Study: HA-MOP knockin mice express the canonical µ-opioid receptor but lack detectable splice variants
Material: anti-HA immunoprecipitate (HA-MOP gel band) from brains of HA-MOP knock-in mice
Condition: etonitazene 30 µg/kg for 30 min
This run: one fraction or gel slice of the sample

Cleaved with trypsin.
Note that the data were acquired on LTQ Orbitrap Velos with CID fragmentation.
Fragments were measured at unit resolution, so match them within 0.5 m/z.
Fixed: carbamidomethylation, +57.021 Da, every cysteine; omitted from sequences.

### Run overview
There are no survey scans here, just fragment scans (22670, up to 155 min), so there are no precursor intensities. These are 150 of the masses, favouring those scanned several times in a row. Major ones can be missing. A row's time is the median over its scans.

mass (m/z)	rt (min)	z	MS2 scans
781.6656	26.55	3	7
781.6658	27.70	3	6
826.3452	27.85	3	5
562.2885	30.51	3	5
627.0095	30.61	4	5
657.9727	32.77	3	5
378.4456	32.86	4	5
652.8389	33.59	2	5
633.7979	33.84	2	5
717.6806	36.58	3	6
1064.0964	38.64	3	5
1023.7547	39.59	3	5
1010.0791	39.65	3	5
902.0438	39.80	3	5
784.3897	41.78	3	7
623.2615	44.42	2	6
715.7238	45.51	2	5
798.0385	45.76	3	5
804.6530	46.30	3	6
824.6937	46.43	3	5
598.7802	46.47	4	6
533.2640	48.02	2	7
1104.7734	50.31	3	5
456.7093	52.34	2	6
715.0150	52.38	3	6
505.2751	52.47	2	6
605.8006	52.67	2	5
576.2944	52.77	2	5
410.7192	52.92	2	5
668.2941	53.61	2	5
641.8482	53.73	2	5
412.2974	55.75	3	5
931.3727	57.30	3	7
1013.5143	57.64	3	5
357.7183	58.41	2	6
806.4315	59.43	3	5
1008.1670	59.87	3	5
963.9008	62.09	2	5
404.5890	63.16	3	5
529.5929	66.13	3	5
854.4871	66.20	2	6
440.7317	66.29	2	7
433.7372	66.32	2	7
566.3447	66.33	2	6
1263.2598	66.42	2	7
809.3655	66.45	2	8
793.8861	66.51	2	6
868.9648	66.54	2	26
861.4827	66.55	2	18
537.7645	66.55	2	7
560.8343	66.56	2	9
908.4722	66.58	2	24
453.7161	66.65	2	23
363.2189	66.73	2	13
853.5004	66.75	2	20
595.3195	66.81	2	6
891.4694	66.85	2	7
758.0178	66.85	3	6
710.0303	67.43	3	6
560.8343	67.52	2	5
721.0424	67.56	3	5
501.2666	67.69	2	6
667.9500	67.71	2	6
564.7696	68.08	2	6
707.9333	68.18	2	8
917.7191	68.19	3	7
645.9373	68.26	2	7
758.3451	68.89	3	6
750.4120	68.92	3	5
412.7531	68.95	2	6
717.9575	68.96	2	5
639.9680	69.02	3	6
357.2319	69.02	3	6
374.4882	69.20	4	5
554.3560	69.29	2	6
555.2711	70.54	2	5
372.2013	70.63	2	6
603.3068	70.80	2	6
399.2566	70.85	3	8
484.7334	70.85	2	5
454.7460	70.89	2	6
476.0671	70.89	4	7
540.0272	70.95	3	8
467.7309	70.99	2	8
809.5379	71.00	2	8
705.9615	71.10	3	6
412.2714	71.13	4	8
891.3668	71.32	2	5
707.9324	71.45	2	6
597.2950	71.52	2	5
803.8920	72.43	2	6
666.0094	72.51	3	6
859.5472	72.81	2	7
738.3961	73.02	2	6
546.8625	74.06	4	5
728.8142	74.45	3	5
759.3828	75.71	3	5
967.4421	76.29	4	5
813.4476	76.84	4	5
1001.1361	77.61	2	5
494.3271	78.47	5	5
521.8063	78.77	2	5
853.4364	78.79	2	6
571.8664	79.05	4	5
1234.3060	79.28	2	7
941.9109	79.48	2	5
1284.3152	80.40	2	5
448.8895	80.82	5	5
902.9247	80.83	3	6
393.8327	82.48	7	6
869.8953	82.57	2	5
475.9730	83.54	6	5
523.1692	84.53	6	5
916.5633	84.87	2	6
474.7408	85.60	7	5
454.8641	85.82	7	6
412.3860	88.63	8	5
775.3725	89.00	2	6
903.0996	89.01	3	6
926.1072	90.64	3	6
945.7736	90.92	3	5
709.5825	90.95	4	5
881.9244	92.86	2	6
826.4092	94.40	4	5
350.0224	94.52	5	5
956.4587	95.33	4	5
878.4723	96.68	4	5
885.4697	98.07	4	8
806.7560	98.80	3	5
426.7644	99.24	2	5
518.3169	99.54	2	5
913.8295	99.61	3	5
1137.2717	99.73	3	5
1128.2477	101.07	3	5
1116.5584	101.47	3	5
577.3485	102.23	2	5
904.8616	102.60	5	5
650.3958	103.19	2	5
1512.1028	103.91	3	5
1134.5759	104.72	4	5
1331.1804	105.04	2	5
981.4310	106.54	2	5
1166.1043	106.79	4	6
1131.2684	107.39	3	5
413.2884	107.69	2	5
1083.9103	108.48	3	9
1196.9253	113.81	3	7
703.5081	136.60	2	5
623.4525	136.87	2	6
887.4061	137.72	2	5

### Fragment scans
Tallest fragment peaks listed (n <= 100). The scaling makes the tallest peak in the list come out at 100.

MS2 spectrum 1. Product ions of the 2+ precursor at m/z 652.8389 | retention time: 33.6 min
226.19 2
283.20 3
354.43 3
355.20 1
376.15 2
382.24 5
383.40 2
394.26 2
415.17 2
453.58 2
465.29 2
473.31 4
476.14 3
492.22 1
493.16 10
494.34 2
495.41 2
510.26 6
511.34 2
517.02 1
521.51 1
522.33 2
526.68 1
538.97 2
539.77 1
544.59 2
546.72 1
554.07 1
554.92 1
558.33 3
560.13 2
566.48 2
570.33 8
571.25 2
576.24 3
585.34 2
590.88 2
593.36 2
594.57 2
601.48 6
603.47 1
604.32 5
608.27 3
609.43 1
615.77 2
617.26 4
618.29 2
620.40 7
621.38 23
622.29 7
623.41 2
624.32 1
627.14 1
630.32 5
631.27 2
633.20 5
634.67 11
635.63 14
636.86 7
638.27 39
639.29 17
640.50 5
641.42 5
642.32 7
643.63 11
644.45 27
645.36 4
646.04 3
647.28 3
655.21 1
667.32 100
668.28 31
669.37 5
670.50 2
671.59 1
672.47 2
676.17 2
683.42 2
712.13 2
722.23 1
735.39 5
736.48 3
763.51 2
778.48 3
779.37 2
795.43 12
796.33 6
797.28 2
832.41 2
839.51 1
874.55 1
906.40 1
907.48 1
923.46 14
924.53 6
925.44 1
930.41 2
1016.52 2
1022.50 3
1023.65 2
Ranked matches: {"GPQVQQPPPSNR": "99%"}
Fragment assignments: y(3) (376.15), y(4) (473.31), y(5) (570.33), y(6) (667.32), y(7) (795.43), y(8) (923.46), y(9) (1022.50), b(3) (283.20), b(4) (382.24), b(5) (510.26), b(6) (638.27), b(7) (735.39), b(8) (832.41), b(10) (1016.52), b(5)-NH3 (493.16), b(6)-H2O (620.40), b(6)-NH3 (621.38), precursor-H2O 2+ (643.63), b(4) isotope (383.40), b(5)-NH3 isotope (494.34), b(5) isotope (511.34), y(5) isotope (571.25), b(6)-NH3 isotope (622.29), b(6) isotope (639.29), y(6) isotope (668.28), y(7) isotope (796.33), y(8) isotope (924.53), y(9) isotope (1023.65)

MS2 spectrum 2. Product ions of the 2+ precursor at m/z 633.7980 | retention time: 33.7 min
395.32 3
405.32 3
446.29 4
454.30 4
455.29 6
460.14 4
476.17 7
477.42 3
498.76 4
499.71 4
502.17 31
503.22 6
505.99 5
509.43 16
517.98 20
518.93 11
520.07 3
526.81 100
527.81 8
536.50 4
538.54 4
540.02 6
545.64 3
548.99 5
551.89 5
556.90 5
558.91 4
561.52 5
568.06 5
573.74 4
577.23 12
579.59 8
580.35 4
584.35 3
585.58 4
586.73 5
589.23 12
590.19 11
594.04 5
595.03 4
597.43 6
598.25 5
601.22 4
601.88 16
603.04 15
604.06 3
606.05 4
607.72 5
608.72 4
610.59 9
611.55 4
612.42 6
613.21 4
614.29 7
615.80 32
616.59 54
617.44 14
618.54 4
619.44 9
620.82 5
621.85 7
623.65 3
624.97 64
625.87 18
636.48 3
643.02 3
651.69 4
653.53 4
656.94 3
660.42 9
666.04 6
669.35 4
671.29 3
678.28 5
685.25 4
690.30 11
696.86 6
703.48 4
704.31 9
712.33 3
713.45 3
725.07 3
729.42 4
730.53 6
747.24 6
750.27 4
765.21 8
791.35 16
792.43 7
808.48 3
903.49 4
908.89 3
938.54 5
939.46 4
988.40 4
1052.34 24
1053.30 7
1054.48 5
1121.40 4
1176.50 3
Ranked matches: {"TLNM(ox)TTSPEEK": "99%"}
Fragment assignments: y(4) (502.17), y(5) (589.23), y(6) (690.30), y(7) (791.35), y(9) (1052.34), y(9) 2+ (526.81), b(4) (476.17), b(5) (577.23), b(6) (678.28), b(7) (765.21), b(7)-H2O (747.24), precursor-H2O 2+ (624.97), y(4) isotope (503.22), y(7) isotope (792.43), y(9) isotope (1053.30)

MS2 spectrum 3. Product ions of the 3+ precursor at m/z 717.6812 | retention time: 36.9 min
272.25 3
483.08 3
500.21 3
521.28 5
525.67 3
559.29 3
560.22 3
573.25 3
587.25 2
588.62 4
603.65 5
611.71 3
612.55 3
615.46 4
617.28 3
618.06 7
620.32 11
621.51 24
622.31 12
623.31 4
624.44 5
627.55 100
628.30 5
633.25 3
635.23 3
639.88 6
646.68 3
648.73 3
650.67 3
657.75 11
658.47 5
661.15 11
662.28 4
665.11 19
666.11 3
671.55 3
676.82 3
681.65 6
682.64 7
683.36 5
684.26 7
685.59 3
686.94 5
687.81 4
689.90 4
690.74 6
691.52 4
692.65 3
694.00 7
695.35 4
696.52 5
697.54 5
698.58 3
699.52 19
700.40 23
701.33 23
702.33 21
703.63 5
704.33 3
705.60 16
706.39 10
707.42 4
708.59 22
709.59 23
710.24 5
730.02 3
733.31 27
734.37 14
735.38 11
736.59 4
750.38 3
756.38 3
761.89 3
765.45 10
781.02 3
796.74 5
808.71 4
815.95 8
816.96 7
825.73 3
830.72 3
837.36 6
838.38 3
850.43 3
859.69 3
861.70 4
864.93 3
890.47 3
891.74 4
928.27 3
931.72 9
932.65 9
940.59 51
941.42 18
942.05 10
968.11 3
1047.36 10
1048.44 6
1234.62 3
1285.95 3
Ranked matches: {"TGLPPSRN(deam)STSSQSQTSTASR": "65%", "TGLPPSRNSTSSQ(deam)SQTSTASR": "20%"}
The peaks do not settle the modification site.
Fragment assignments (top candidate): y(5) (521.28), y(7) (750.38), y(8) (837.36), y(18) 2+ (940.59), y(18) 3+ (627.55), b(3) (272.25), b(7) (709.59), b(13) 2+ (657.75), b(15) 2+ (765.45), y(7)-NH3 (733.31), y(18)-H2O 2+ (931.72), y(7)-NH3 isotope (734.37), y(8) isotope (838.38)

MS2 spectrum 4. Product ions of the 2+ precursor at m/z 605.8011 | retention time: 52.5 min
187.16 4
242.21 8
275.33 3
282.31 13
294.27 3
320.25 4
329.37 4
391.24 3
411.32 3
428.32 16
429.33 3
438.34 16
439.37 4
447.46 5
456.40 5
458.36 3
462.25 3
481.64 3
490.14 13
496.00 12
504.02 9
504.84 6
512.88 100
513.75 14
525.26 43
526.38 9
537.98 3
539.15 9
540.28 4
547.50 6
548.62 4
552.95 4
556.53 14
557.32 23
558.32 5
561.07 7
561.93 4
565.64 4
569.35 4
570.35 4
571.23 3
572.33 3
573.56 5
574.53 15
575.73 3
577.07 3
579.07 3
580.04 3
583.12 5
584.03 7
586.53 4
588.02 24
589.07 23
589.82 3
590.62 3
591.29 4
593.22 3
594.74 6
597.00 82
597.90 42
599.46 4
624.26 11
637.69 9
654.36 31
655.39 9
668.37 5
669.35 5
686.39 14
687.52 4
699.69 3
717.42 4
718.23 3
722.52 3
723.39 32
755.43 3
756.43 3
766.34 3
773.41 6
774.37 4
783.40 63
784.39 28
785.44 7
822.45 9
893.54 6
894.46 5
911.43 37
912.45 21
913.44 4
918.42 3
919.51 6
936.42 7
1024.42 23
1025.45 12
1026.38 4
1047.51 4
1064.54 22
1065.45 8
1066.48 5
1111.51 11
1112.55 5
Ranked matches: {"VSLQEESYQK": "99%"}
Fragment assignments: y(2) (275.33), y(3) (438.34), y(4) (525.26), y(5) (654.36), y(6) (783.40), y(7) (911.43), y(8) (1024.42), y(8) 2+ (512.88), y(9) (1111.51), y(9) 2+ (556.53), b(2) (187.16), b(4) (428.32), b(5) (557.32), b(6) (686.39), b(7) (773.41), b(8) (936.42), b(9) (1064.54), y(6)-NH3 (766.34), y(7)-H2O (893.54), y(8)-H2O 2+ (504.02), b(3)-H2O (282.31), b(4)-NH3 (411.32), b(6)-H2O (668.37), b(7)-H2O (755.43), b(8)-H2O (918.42), b(8)-NH3 (919.51), b(9)-NH3 (1047.51), precursor-H2O 2+ (597.00), b(4) isotope (429.33), y(3) isotope (439.37), y(4) isotope (526.38), b(5) isotope (558.32), y(5) isotope (655.39), b(6) isotope (687.52), y(6) isotope (784.39), y(7) isotope (912.45), y(8) isotope (1025.45), b(9) isotope (1065.45), y(9) isotope (1112.55)

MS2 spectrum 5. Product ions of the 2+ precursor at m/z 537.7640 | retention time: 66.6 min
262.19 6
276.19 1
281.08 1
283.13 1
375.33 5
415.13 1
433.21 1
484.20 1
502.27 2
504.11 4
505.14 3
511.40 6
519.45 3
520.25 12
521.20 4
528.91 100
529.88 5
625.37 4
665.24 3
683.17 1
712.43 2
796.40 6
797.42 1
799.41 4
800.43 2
Ranked matches: {"QFSSSYLSR": "99%"}
Fragment assignments: y(2) (262.19), y(3) (375.33), y(5) (625.37), y(7) (799.41), b(2) (276.19), b(5)-NH3 (520.25), b(7)-NH3 (796.40), precursor-H2O 2+ (528.91), b(5)-NH3 isotope (521.20), b(7)-NH3 isotope (797.42), y(7) isotope (800.43)

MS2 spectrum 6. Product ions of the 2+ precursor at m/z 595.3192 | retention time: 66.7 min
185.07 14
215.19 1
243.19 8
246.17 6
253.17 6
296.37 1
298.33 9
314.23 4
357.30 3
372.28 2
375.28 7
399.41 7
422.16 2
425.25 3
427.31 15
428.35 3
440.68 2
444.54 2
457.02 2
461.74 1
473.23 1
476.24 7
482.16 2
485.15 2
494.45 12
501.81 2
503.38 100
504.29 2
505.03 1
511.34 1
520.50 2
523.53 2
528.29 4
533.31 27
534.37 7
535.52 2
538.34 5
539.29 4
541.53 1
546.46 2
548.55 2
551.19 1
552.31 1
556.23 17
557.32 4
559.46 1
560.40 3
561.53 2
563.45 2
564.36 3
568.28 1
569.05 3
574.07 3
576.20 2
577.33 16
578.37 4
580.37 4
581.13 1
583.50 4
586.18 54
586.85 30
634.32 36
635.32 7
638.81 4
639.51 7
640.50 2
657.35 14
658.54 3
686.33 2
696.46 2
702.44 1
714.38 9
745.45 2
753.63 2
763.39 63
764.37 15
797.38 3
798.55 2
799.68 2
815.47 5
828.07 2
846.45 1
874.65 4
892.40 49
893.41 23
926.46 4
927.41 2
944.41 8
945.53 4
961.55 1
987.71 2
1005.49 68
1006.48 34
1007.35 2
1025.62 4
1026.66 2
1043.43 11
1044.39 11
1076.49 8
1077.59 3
Ranked matches: {"LALEETGTEVK": "99%"}
Fragment assignments: y(2) (246.17), y(3) (375.28), y(4) (476.24), y(5) (533.31), y(6) (634.32), y(7) (763.39), y(8) (892.40), y(9) (1005.49), y(9) 2+ (503.38), y(10) (1076.49), b(2) (185.07), b(3) (298.33), b(4) (427.31), b(5) (556.23), b(6) (657.35), b(7) (714.38), b(8) (815.47), b(9) (944.41), b(10) (1043.43), y(7)-H2O (745.45), y(9)-H2O 2+ (494.45), b(5)-H2O (538.34), b(8)-H2O (797.38), b(9)-H2O (926.46), a(5) (528.29), precursor-H2O 2+ (586.18), b(4) isotope (428.35), y(5) isotope (534.37), b(5) isotope (557.32), y(6) isotope (635.32), b(6) isotope (658.54), y(7) isotope (764.37), b(8)-H2O isotope (798.55), y(8) isotope (893.41), b(9)-H2O isotope (927.41), b(9) isotope (945.53), y(9) isotope (1006.48), y(10) isotope (1077.59)

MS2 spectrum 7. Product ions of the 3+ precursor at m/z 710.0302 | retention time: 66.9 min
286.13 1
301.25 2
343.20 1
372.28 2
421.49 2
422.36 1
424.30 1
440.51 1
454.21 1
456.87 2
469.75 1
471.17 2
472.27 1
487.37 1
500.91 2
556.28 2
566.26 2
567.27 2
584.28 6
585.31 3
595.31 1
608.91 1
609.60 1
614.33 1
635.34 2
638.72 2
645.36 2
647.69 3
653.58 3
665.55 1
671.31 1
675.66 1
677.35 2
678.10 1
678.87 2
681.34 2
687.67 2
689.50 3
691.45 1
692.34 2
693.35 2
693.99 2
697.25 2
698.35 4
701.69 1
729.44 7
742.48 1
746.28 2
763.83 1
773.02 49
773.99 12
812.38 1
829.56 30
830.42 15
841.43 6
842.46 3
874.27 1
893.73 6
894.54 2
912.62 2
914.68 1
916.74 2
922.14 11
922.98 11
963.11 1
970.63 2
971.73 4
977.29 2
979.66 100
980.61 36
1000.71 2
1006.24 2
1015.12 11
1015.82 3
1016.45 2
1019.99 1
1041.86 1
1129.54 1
Ranked matches: {"VADGQISTEVSEAPVASDKPK": "99%"}
Fragment assignments: y(8) (841.43), y(8) 2+ (421.49), y(13) 2+ (678.87), y(14) 2+ (729.44), y(15) 2+ (773.02), y(16) 2+ (829.56), y(17) 2+ (893.73), y(18) 2+ (922.14), y(19) 2+ (979.66), y(20) 2+ (1015.12), b(6) (584.28), b(10) 2+ (500.91), y(19)-H2O 2+ (970.63), b(6) isotope (585.31), y(8) isotope (842.46)

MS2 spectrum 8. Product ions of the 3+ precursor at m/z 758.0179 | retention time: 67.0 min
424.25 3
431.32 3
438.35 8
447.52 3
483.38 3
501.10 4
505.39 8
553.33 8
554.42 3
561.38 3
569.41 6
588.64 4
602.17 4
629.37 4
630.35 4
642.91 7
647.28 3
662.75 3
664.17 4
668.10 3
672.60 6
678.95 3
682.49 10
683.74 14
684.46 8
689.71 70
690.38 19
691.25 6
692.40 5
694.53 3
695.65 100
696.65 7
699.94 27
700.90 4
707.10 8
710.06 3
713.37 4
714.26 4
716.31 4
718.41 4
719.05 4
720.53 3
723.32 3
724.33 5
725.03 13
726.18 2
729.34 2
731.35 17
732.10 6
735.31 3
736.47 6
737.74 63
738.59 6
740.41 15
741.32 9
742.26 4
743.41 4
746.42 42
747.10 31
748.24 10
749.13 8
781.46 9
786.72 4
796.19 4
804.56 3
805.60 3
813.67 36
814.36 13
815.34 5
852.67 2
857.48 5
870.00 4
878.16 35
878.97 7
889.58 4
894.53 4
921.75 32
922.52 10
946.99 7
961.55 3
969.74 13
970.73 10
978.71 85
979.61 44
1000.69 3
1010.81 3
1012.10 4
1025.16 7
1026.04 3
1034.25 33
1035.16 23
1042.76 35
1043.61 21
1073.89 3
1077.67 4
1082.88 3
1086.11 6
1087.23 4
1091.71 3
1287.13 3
Ranked matches: {"TSQNSELNNM(ox)QDLVEDYKK": "99%"}
Fragment assignments: y(3) (438.35), y(4) (553.33), y(5) (682.49), y(6) (781.46), y(7) (894.53), y(11) 2+ (699.94), y(13) 2+ (813.67), y(14) 2+ (878.16), y(15) 2+ (921.75), y(16) 2+ (978.71), y(17) 2+ (1042.76), y(17) 3+ (695.65), b(4) (431.32), b(6) (647.28), b(12) 2+ (689.71), b(13) 2+ (746.42), y(16)-H2O 2+ (969.74), y(4) isotope (554.42)

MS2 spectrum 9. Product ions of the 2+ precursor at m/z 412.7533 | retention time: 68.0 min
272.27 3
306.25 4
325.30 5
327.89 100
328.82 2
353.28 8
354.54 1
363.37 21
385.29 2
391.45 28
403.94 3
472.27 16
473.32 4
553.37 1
Ranked matches: {"TVAPALPR": "90%"}
Fragment assignments: y(3) (385.29), precursor-H2O 2+ (403.94)

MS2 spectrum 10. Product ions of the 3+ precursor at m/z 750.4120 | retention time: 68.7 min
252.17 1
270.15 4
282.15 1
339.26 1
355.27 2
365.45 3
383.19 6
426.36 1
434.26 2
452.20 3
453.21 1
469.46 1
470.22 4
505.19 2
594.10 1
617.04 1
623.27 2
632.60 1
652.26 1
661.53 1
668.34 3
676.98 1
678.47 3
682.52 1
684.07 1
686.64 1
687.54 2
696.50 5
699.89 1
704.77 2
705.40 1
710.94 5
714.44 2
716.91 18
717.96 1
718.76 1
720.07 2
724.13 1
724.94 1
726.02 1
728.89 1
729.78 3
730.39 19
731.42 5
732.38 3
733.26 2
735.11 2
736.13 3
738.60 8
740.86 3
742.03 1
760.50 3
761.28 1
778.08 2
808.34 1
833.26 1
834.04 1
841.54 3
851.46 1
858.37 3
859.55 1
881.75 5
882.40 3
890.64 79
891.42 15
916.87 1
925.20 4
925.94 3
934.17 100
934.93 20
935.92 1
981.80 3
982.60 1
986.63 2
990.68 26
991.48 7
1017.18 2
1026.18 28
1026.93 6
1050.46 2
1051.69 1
Ranked matches: {"TPALSPQRPLTTQQPQSGTLK": "99%"}
Fragment assignments: y(7) (730.39), y(8) (858.37), y(14) 2+ (778.08), y(16) 2+ (890.64), y(17) 2+ (934.17), y(18) 2+ (990.68), y(19) 2+ (1026.18), y(20) 3+ (716.91), b(3) (270.15), b(4) (383.19), b(5) (470.22), b(13) 2+ (696.50), b(14) 2+ (760.50), b(5)-H2O (452.20), b(5)-H2O isotope (453.21), y(7) isotope (731.42), y(8) isotope (859.55)

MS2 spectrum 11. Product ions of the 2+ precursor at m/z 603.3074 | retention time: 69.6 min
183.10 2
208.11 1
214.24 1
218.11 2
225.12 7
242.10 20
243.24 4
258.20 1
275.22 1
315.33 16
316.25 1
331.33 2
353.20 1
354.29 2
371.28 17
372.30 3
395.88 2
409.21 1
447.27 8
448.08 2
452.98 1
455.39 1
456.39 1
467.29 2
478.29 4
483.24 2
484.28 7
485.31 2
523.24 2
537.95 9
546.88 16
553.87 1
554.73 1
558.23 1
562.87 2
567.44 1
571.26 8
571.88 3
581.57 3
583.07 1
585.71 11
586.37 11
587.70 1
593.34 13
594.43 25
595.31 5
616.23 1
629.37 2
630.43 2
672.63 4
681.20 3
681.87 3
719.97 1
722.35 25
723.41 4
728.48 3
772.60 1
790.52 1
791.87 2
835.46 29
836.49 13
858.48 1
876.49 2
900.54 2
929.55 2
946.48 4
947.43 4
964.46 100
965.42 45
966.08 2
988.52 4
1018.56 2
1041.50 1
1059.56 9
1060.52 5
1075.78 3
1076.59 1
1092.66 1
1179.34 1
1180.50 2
Ranked matches: {"IQELEDM(ox)LAK": "99%"}
Fragment assignments: y(4) (478.29), y(5) (593.34), y(6) (722.35), y(7) (835.46), y(8) (964.46), y(9) 2+ (546.88), b(2) (242.10), b(3) (371.28), b(4) (484.28), b(6) (728.48), b(8) (988.52), b(9) (1059.56), y(8)-H2O (946.48), y(9)-H2O 2+ (537.95), b(2)-NH3 (225.12), precursor-H2O 2+ (594.43), b(3) isotope (372.30), b(4) isotope (485.31), y(6) isotope (723.41), y(7) isotope (836.49), y(8) isotope (965.42), b(9) isotope (1060.52)

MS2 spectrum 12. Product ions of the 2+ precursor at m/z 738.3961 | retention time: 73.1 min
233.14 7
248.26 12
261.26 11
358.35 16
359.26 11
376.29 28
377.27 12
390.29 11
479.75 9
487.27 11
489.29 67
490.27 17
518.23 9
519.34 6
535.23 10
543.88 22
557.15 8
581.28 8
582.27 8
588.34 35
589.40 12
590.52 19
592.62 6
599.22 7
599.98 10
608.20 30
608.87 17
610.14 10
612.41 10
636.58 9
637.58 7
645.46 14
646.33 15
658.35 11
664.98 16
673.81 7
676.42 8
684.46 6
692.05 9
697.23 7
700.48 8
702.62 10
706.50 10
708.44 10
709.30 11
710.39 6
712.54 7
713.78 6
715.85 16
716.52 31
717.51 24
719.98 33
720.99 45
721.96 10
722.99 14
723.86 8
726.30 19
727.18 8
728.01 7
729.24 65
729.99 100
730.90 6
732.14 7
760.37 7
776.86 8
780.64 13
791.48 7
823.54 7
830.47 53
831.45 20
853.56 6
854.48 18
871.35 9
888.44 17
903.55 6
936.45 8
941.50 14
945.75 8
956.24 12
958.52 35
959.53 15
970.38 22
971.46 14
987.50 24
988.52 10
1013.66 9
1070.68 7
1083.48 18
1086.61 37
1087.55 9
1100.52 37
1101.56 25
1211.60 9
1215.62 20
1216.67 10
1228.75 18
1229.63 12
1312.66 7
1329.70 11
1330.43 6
Ranked matches: {"FLEQQNQVLQTK": "99%"}
Fragment assignments: y(2) (248.26), y(3) (376.29), y(4) (489.29), y(5) (588.34), y(6) (716.52), y(7) (830.47), y(8) (958.52), y(8) 2+ (479.75), y(9) (1086.61), y(9) 2+ (543.88), y(10) (1215.62), y(11) 2+ (664.98), b(2) (261.26), b(3) (390.29), b(4) (518.23), b(5) (646.33), b(6) (760.37), b(7) (888.44), b(8) (987.50), b(9) (1100.52), b(10) (1228.75), b(11) (1329.70), y(8)-NH3 (941.50), b(7)-NH3 (871.35), b(8)-NH3 (970.38), b(9)-NH3 (1083.48), b(10)-NH3 (1211.60), b(11)-NH3 (1312.66), a(2) (233.14), precursor-H2O 2+ (729.24), y(5) isotope (589.40), y(7) isotope (831.45), y(8) isotope (959.53), b(8)-NH3 isotope (971.46), b(8) isotope (988.52), y(9) isotope (1087.55), b(9) isotope (1101.56), y(10) isotope (1216.67), b(10) isotope (1229.63)

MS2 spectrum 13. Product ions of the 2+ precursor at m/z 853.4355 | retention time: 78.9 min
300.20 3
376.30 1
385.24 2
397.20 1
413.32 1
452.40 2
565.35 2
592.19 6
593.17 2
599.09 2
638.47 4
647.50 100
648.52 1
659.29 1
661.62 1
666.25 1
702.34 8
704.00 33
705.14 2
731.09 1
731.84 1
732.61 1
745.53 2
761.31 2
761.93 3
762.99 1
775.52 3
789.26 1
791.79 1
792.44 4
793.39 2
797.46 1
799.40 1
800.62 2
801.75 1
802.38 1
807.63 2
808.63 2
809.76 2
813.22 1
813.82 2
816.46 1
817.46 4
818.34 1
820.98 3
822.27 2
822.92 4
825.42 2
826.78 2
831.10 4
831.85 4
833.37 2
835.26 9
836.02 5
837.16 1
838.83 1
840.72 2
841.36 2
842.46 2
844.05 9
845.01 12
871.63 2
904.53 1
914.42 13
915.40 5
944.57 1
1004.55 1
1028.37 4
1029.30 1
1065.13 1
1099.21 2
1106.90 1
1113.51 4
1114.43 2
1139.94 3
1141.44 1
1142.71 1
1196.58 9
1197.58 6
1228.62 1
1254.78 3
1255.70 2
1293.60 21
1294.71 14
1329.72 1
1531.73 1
Ranked matches: {"IADLPPANPDHIGGYR": "99%"}
Fragment assignments: y(4) (452.40), y(6) (702.34), y(7) (817.46), y(8) (914.42), y(9) (1028.37), y(11) (1196.58), y(12) (1293.60), y(12) 2+ (647.50), y(13) 2+ (704.00), y(14) 2+ (761.31), b(3) (300.20), b(8) (792.44), b(12) (1254.78), y(12)-H2O 2+ (638.47), b(8)-NH3 (775.52), a(11) (1113.51), precursor-H2O 2+ (844.05), b(8) isotope (793.39), y(7) isotope (818.34), y(8) isotope (915.40), y(9) isotope (1029.30), y(11) isotope (1197.58), b(12) isotope (1255.70), y(12) isotope (1294.71)

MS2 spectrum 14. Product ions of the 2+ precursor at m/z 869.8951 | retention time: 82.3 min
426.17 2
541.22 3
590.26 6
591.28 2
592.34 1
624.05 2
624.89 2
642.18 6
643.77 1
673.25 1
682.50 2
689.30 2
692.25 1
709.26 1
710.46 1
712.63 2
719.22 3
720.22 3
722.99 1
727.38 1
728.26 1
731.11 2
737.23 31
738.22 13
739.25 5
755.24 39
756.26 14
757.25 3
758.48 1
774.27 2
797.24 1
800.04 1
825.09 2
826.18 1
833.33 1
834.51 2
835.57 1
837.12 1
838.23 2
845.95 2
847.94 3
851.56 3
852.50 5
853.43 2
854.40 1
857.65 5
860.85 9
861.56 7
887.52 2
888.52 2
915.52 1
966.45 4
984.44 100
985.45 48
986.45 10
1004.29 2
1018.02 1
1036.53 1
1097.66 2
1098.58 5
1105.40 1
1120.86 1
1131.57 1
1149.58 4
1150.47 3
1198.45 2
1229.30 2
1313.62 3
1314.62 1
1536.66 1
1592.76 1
Ranked matches: {"DYM(ox)DTLPPTVGDDVGK": "99%"}
Fragment assignments: y(6) (590.26), y(7) (689.30), y(9) (887.52), y(10) (984.44), y(11) (1097.66), y(13) (1313.62), y(14) 2+ (731.11), b(4) (541.22), b(5) (642.18), b(6) (755.24), b(7) (852.50), b(10) (1149.58), y(10)-H2O (966.45), b(5)-H2O (624.05), b(6)-H2O (737.23), precursor-H2O 2+ (860.85), y(6) isotope (591.28), b(6)-H2O isotope (738.22), b(6) isotope (756.26), b(7) isotope (853.43), y(10) isotope (985.45), b(10) isotope (1150.47), y(13) isotope (1314.62)

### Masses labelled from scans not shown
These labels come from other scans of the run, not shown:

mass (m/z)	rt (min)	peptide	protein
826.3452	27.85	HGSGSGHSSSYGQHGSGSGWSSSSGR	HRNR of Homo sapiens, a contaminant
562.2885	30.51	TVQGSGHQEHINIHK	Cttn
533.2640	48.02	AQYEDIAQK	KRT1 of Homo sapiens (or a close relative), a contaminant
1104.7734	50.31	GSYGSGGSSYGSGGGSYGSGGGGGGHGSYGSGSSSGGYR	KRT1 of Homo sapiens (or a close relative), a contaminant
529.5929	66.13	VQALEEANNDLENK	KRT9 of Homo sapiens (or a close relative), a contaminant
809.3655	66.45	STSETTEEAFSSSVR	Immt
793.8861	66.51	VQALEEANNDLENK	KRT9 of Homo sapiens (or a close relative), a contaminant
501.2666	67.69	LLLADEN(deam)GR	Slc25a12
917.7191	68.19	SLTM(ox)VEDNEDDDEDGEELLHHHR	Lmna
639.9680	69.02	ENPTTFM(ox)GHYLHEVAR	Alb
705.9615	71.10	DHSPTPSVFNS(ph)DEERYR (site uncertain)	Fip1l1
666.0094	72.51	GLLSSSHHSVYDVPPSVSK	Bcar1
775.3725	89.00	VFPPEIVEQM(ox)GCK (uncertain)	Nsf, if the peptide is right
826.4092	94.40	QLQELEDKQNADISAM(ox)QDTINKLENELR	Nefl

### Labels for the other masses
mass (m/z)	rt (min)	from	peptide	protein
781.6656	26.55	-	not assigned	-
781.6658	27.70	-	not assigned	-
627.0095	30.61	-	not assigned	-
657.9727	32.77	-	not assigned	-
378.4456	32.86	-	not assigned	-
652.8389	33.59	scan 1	GPQVQQPPPSNR	Sec23a
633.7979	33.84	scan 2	TLNM(ox)TTSPEEK	Gmps
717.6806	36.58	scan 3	TGLPPSRN(deam)STSSQSQTSTASR (site uncertain)	Fip1l1
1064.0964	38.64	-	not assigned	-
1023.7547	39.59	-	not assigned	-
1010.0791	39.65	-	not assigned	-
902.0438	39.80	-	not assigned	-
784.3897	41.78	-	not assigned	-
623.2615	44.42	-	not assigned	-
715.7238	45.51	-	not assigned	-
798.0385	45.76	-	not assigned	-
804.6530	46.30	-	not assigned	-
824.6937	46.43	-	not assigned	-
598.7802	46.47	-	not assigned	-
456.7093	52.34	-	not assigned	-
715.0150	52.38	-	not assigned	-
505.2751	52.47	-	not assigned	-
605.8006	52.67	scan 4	VSLQEESYQK	Pde4b
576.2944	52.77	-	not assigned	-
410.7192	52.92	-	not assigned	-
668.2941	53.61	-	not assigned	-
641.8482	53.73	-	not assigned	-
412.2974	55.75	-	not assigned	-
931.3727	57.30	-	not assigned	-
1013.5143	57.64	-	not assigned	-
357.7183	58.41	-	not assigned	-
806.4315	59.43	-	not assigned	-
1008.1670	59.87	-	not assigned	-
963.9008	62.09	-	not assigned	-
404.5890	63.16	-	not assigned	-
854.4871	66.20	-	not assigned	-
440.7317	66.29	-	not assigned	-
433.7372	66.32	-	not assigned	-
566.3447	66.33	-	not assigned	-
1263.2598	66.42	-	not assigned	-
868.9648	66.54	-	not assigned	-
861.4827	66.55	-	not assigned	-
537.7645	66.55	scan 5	QFSSSYLSR	KRT9 of Homo sapiens (or a close relative), a contaminant
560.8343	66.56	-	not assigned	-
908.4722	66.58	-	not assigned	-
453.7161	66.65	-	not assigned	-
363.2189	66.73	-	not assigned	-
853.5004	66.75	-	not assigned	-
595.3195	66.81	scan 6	LALEETGTEVK	Ncdn
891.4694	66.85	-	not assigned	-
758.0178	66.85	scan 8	TSQNSELNNM(ox)QDLVEDYKK	KRT2 of Homo sapiens (or a close relative), a contaminant
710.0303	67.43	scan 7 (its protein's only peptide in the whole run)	VADGQISTEVSEAPVASDKPK	Slc6a1 (rests on one peptide)
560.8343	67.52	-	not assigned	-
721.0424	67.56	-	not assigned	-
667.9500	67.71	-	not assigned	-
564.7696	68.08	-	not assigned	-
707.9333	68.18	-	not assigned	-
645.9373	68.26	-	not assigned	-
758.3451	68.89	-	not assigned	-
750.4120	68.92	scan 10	TPALSPQRPLTTQQPQSGTLK	Syn2
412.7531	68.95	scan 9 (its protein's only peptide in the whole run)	TVAPALPR	Lnpk (rests on one peptide)
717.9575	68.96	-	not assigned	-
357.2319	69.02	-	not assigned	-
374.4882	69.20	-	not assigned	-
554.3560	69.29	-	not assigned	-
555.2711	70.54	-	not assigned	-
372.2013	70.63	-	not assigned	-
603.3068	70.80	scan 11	IQELEDM(ox)LAK	Lmnb1
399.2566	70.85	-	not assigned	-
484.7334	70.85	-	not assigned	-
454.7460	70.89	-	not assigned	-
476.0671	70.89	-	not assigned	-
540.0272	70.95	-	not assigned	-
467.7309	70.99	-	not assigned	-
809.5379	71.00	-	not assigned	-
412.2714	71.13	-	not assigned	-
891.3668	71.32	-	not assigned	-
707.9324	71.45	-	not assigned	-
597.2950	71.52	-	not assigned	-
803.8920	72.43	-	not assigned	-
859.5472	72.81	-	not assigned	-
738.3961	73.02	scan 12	FLEQQNQVLQTK	KRT1 of Homo sapiens (or a close relative), a contaminant
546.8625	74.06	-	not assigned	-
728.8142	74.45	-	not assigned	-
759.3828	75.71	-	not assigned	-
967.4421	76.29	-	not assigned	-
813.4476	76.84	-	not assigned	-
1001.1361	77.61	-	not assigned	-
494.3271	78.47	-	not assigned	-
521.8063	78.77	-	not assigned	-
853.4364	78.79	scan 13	IADLPPANPDHIGGYR	Slc25a12
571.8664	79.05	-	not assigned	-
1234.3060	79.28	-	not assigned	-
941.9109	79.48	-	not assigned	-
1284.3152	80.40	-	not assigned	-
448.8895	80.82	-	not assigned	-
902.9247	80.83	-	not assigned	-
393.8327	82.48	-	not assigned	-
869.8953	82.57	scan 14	DYM(ox)DTLPPTVGDDVGK	Cpsf6
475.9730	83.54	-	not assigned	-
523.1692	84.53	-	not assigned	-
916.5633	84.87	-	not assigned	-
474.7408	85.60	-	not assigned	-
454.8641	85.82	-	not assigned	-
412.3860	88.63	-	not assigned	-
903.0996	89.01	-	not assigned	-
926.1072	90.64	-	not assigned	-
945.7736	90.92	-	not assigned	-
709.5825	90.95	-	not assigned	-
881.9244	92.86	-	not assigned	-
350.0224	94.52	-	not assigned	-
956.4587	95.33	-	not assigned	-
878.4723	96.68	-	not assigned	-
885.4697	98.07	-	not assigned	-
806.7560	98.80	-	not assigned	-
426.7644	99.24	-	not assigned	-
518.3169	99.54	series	probably an ethoxylated polymer, one of a series with steps of C2H4O	-
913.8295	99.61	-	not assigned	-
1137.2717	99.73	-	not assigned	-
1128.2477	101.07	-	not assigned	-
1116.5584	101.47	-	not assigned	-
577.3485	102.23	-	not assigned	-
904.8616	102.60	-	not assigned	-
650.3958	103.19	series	probably an ethoxylated polymer, one of a series with steps of C2H4O	-
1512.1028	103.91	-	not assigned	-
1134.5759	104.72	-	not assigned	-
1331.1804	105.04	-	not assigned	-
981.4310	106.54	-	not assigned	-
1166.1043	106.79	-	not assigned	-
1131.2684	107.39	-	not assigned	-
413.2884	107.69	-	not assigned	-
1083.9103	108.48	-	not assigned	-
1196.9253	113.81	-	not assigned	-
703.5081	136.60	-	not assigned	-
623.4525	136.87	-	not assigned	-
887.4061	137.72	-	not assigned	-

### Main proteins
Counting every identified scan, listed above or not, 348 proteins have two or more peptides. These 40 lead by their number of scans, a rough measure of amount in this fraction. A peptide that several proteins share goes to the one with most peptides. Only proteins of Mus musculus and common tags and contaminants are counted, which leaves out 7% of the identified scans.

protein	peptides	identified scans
Trypsin (P00761, Sus scrofa), a common contaminant	20	277
Lamin-B1 (Lmnb1, P14733)	55	165
Keratin, type II cytoskeletal 1 (KRT1, P04264, Homo sapiens), a common contaminant	41	132
Keratin, type I cytoskeletal 9 (KRT9, P35527, Homo sapiens), a common contaminant	38	123
Heat shock cognate 71 kDa protein (Hspa8, P63017)	38	107
Lamin-B2 (Lmnb2, P21619)	40	100
Vesicle-fusing ATPase (Nsf, P46460)	45	93
Albumin (ALB, P02769, Bos taurus), a common contaminant	43	90
Albumin (Alb, P07724)	38	86
Prelamin-A/C (Lmna, P48678)	39	83
Electrogenic aspartate/glutamate antiporter SLC25A12, mitochondrial (Slc25a12, Q8BH59)	33	75
Keratin, type II cytoskeletal 2 epidermal (KRT2, P35908, Homo sapiens), a common contaminant	36	74
Neurofilament light polypeptide (Nefl, P08551)	40	73
Synapsin-1 (Syn1, O88935)	26	73
Hornerin (HRNR, Q86YZ3, Homo sapiens), a common contaminant	15	68
Aconitate hydratase, mitochondrial (Aco2, Q99KI0)	33	64
MICOS complex subunit Mic60 (Immt, Q8CAQ8)	31	60
Stress-70 protein, mitochondrial (Hspa9, P38647)	29	55
SH2 domain-containing protein 3C (Sh2d3c, Q9QZS8)	29	55
Keratin, type I cytoskeletal 10 (KRT10, P13645, Homo sapiens), a common contaminant	29	51
Heat shock 70 kDa protein 12A (Hspa12a, Q8K0U4)	30	50
Pre-mRNA 3'-end-processing factor FIP1 (Fip1l1, Q9D824)	18	47
Dihydropyrimidinase-related protein 2 (Dpysl2, O08553)	24	46
ATP-dependent RNA helicase DDX3X (Ddx3x, Q62167)	29	45
Dynamin-1-like protein (Dnm1l, Q8K1M6)	26	45
Endoplasmic reticulum chaperone BiP (Hspa5, P20029)	30	43
Rho GTPase-activating protein 26 (Arhgap26, Q6ZQ82)	27	42
V-type proton ATPase catalytic subunit A (Atp6v1a, P50516)	26	42
Lamina-associated polypeptide 2, isoforms alpha/zeta (Tmpo, Q61033)	24	41
Myristoylated alanine-rich C-kinase substrate (Marcks, P26645)	13	40
Tripartite motif-containing protein 3 (Trim3, Q9R1R2)	24	38
Cleavage and polyadenylation specificity factor subunit 3 (Cpsf3, Q9QXK7)	23	37
Embryonal Fyn-associated substrate (Efs, Q64355)	21	36
Immunoglobulin heavy constant mu (Ighm, P01872)	17	36
Serine/threonine-protein kinase DCLK1 (Dclk1, Q9JLM8)	22	33
Synapsin-2 (Syn2, Q64332)	15	33
ATP-dependent 6-phosphofructokinase, platelet type (Pfkp, Q9WUA3)	19	32
Protein-glutamine gamma-glutamyltransferase 2 (Tgm2, P21981)	23	31
ATP-dependent 6-phosphofructokinase, muscle type (Pfkm, P47857)	22	31
Keratin, type I cytoskeletal 14 (KRT14, P02533, Homo sapiens), a common contaminant	16	29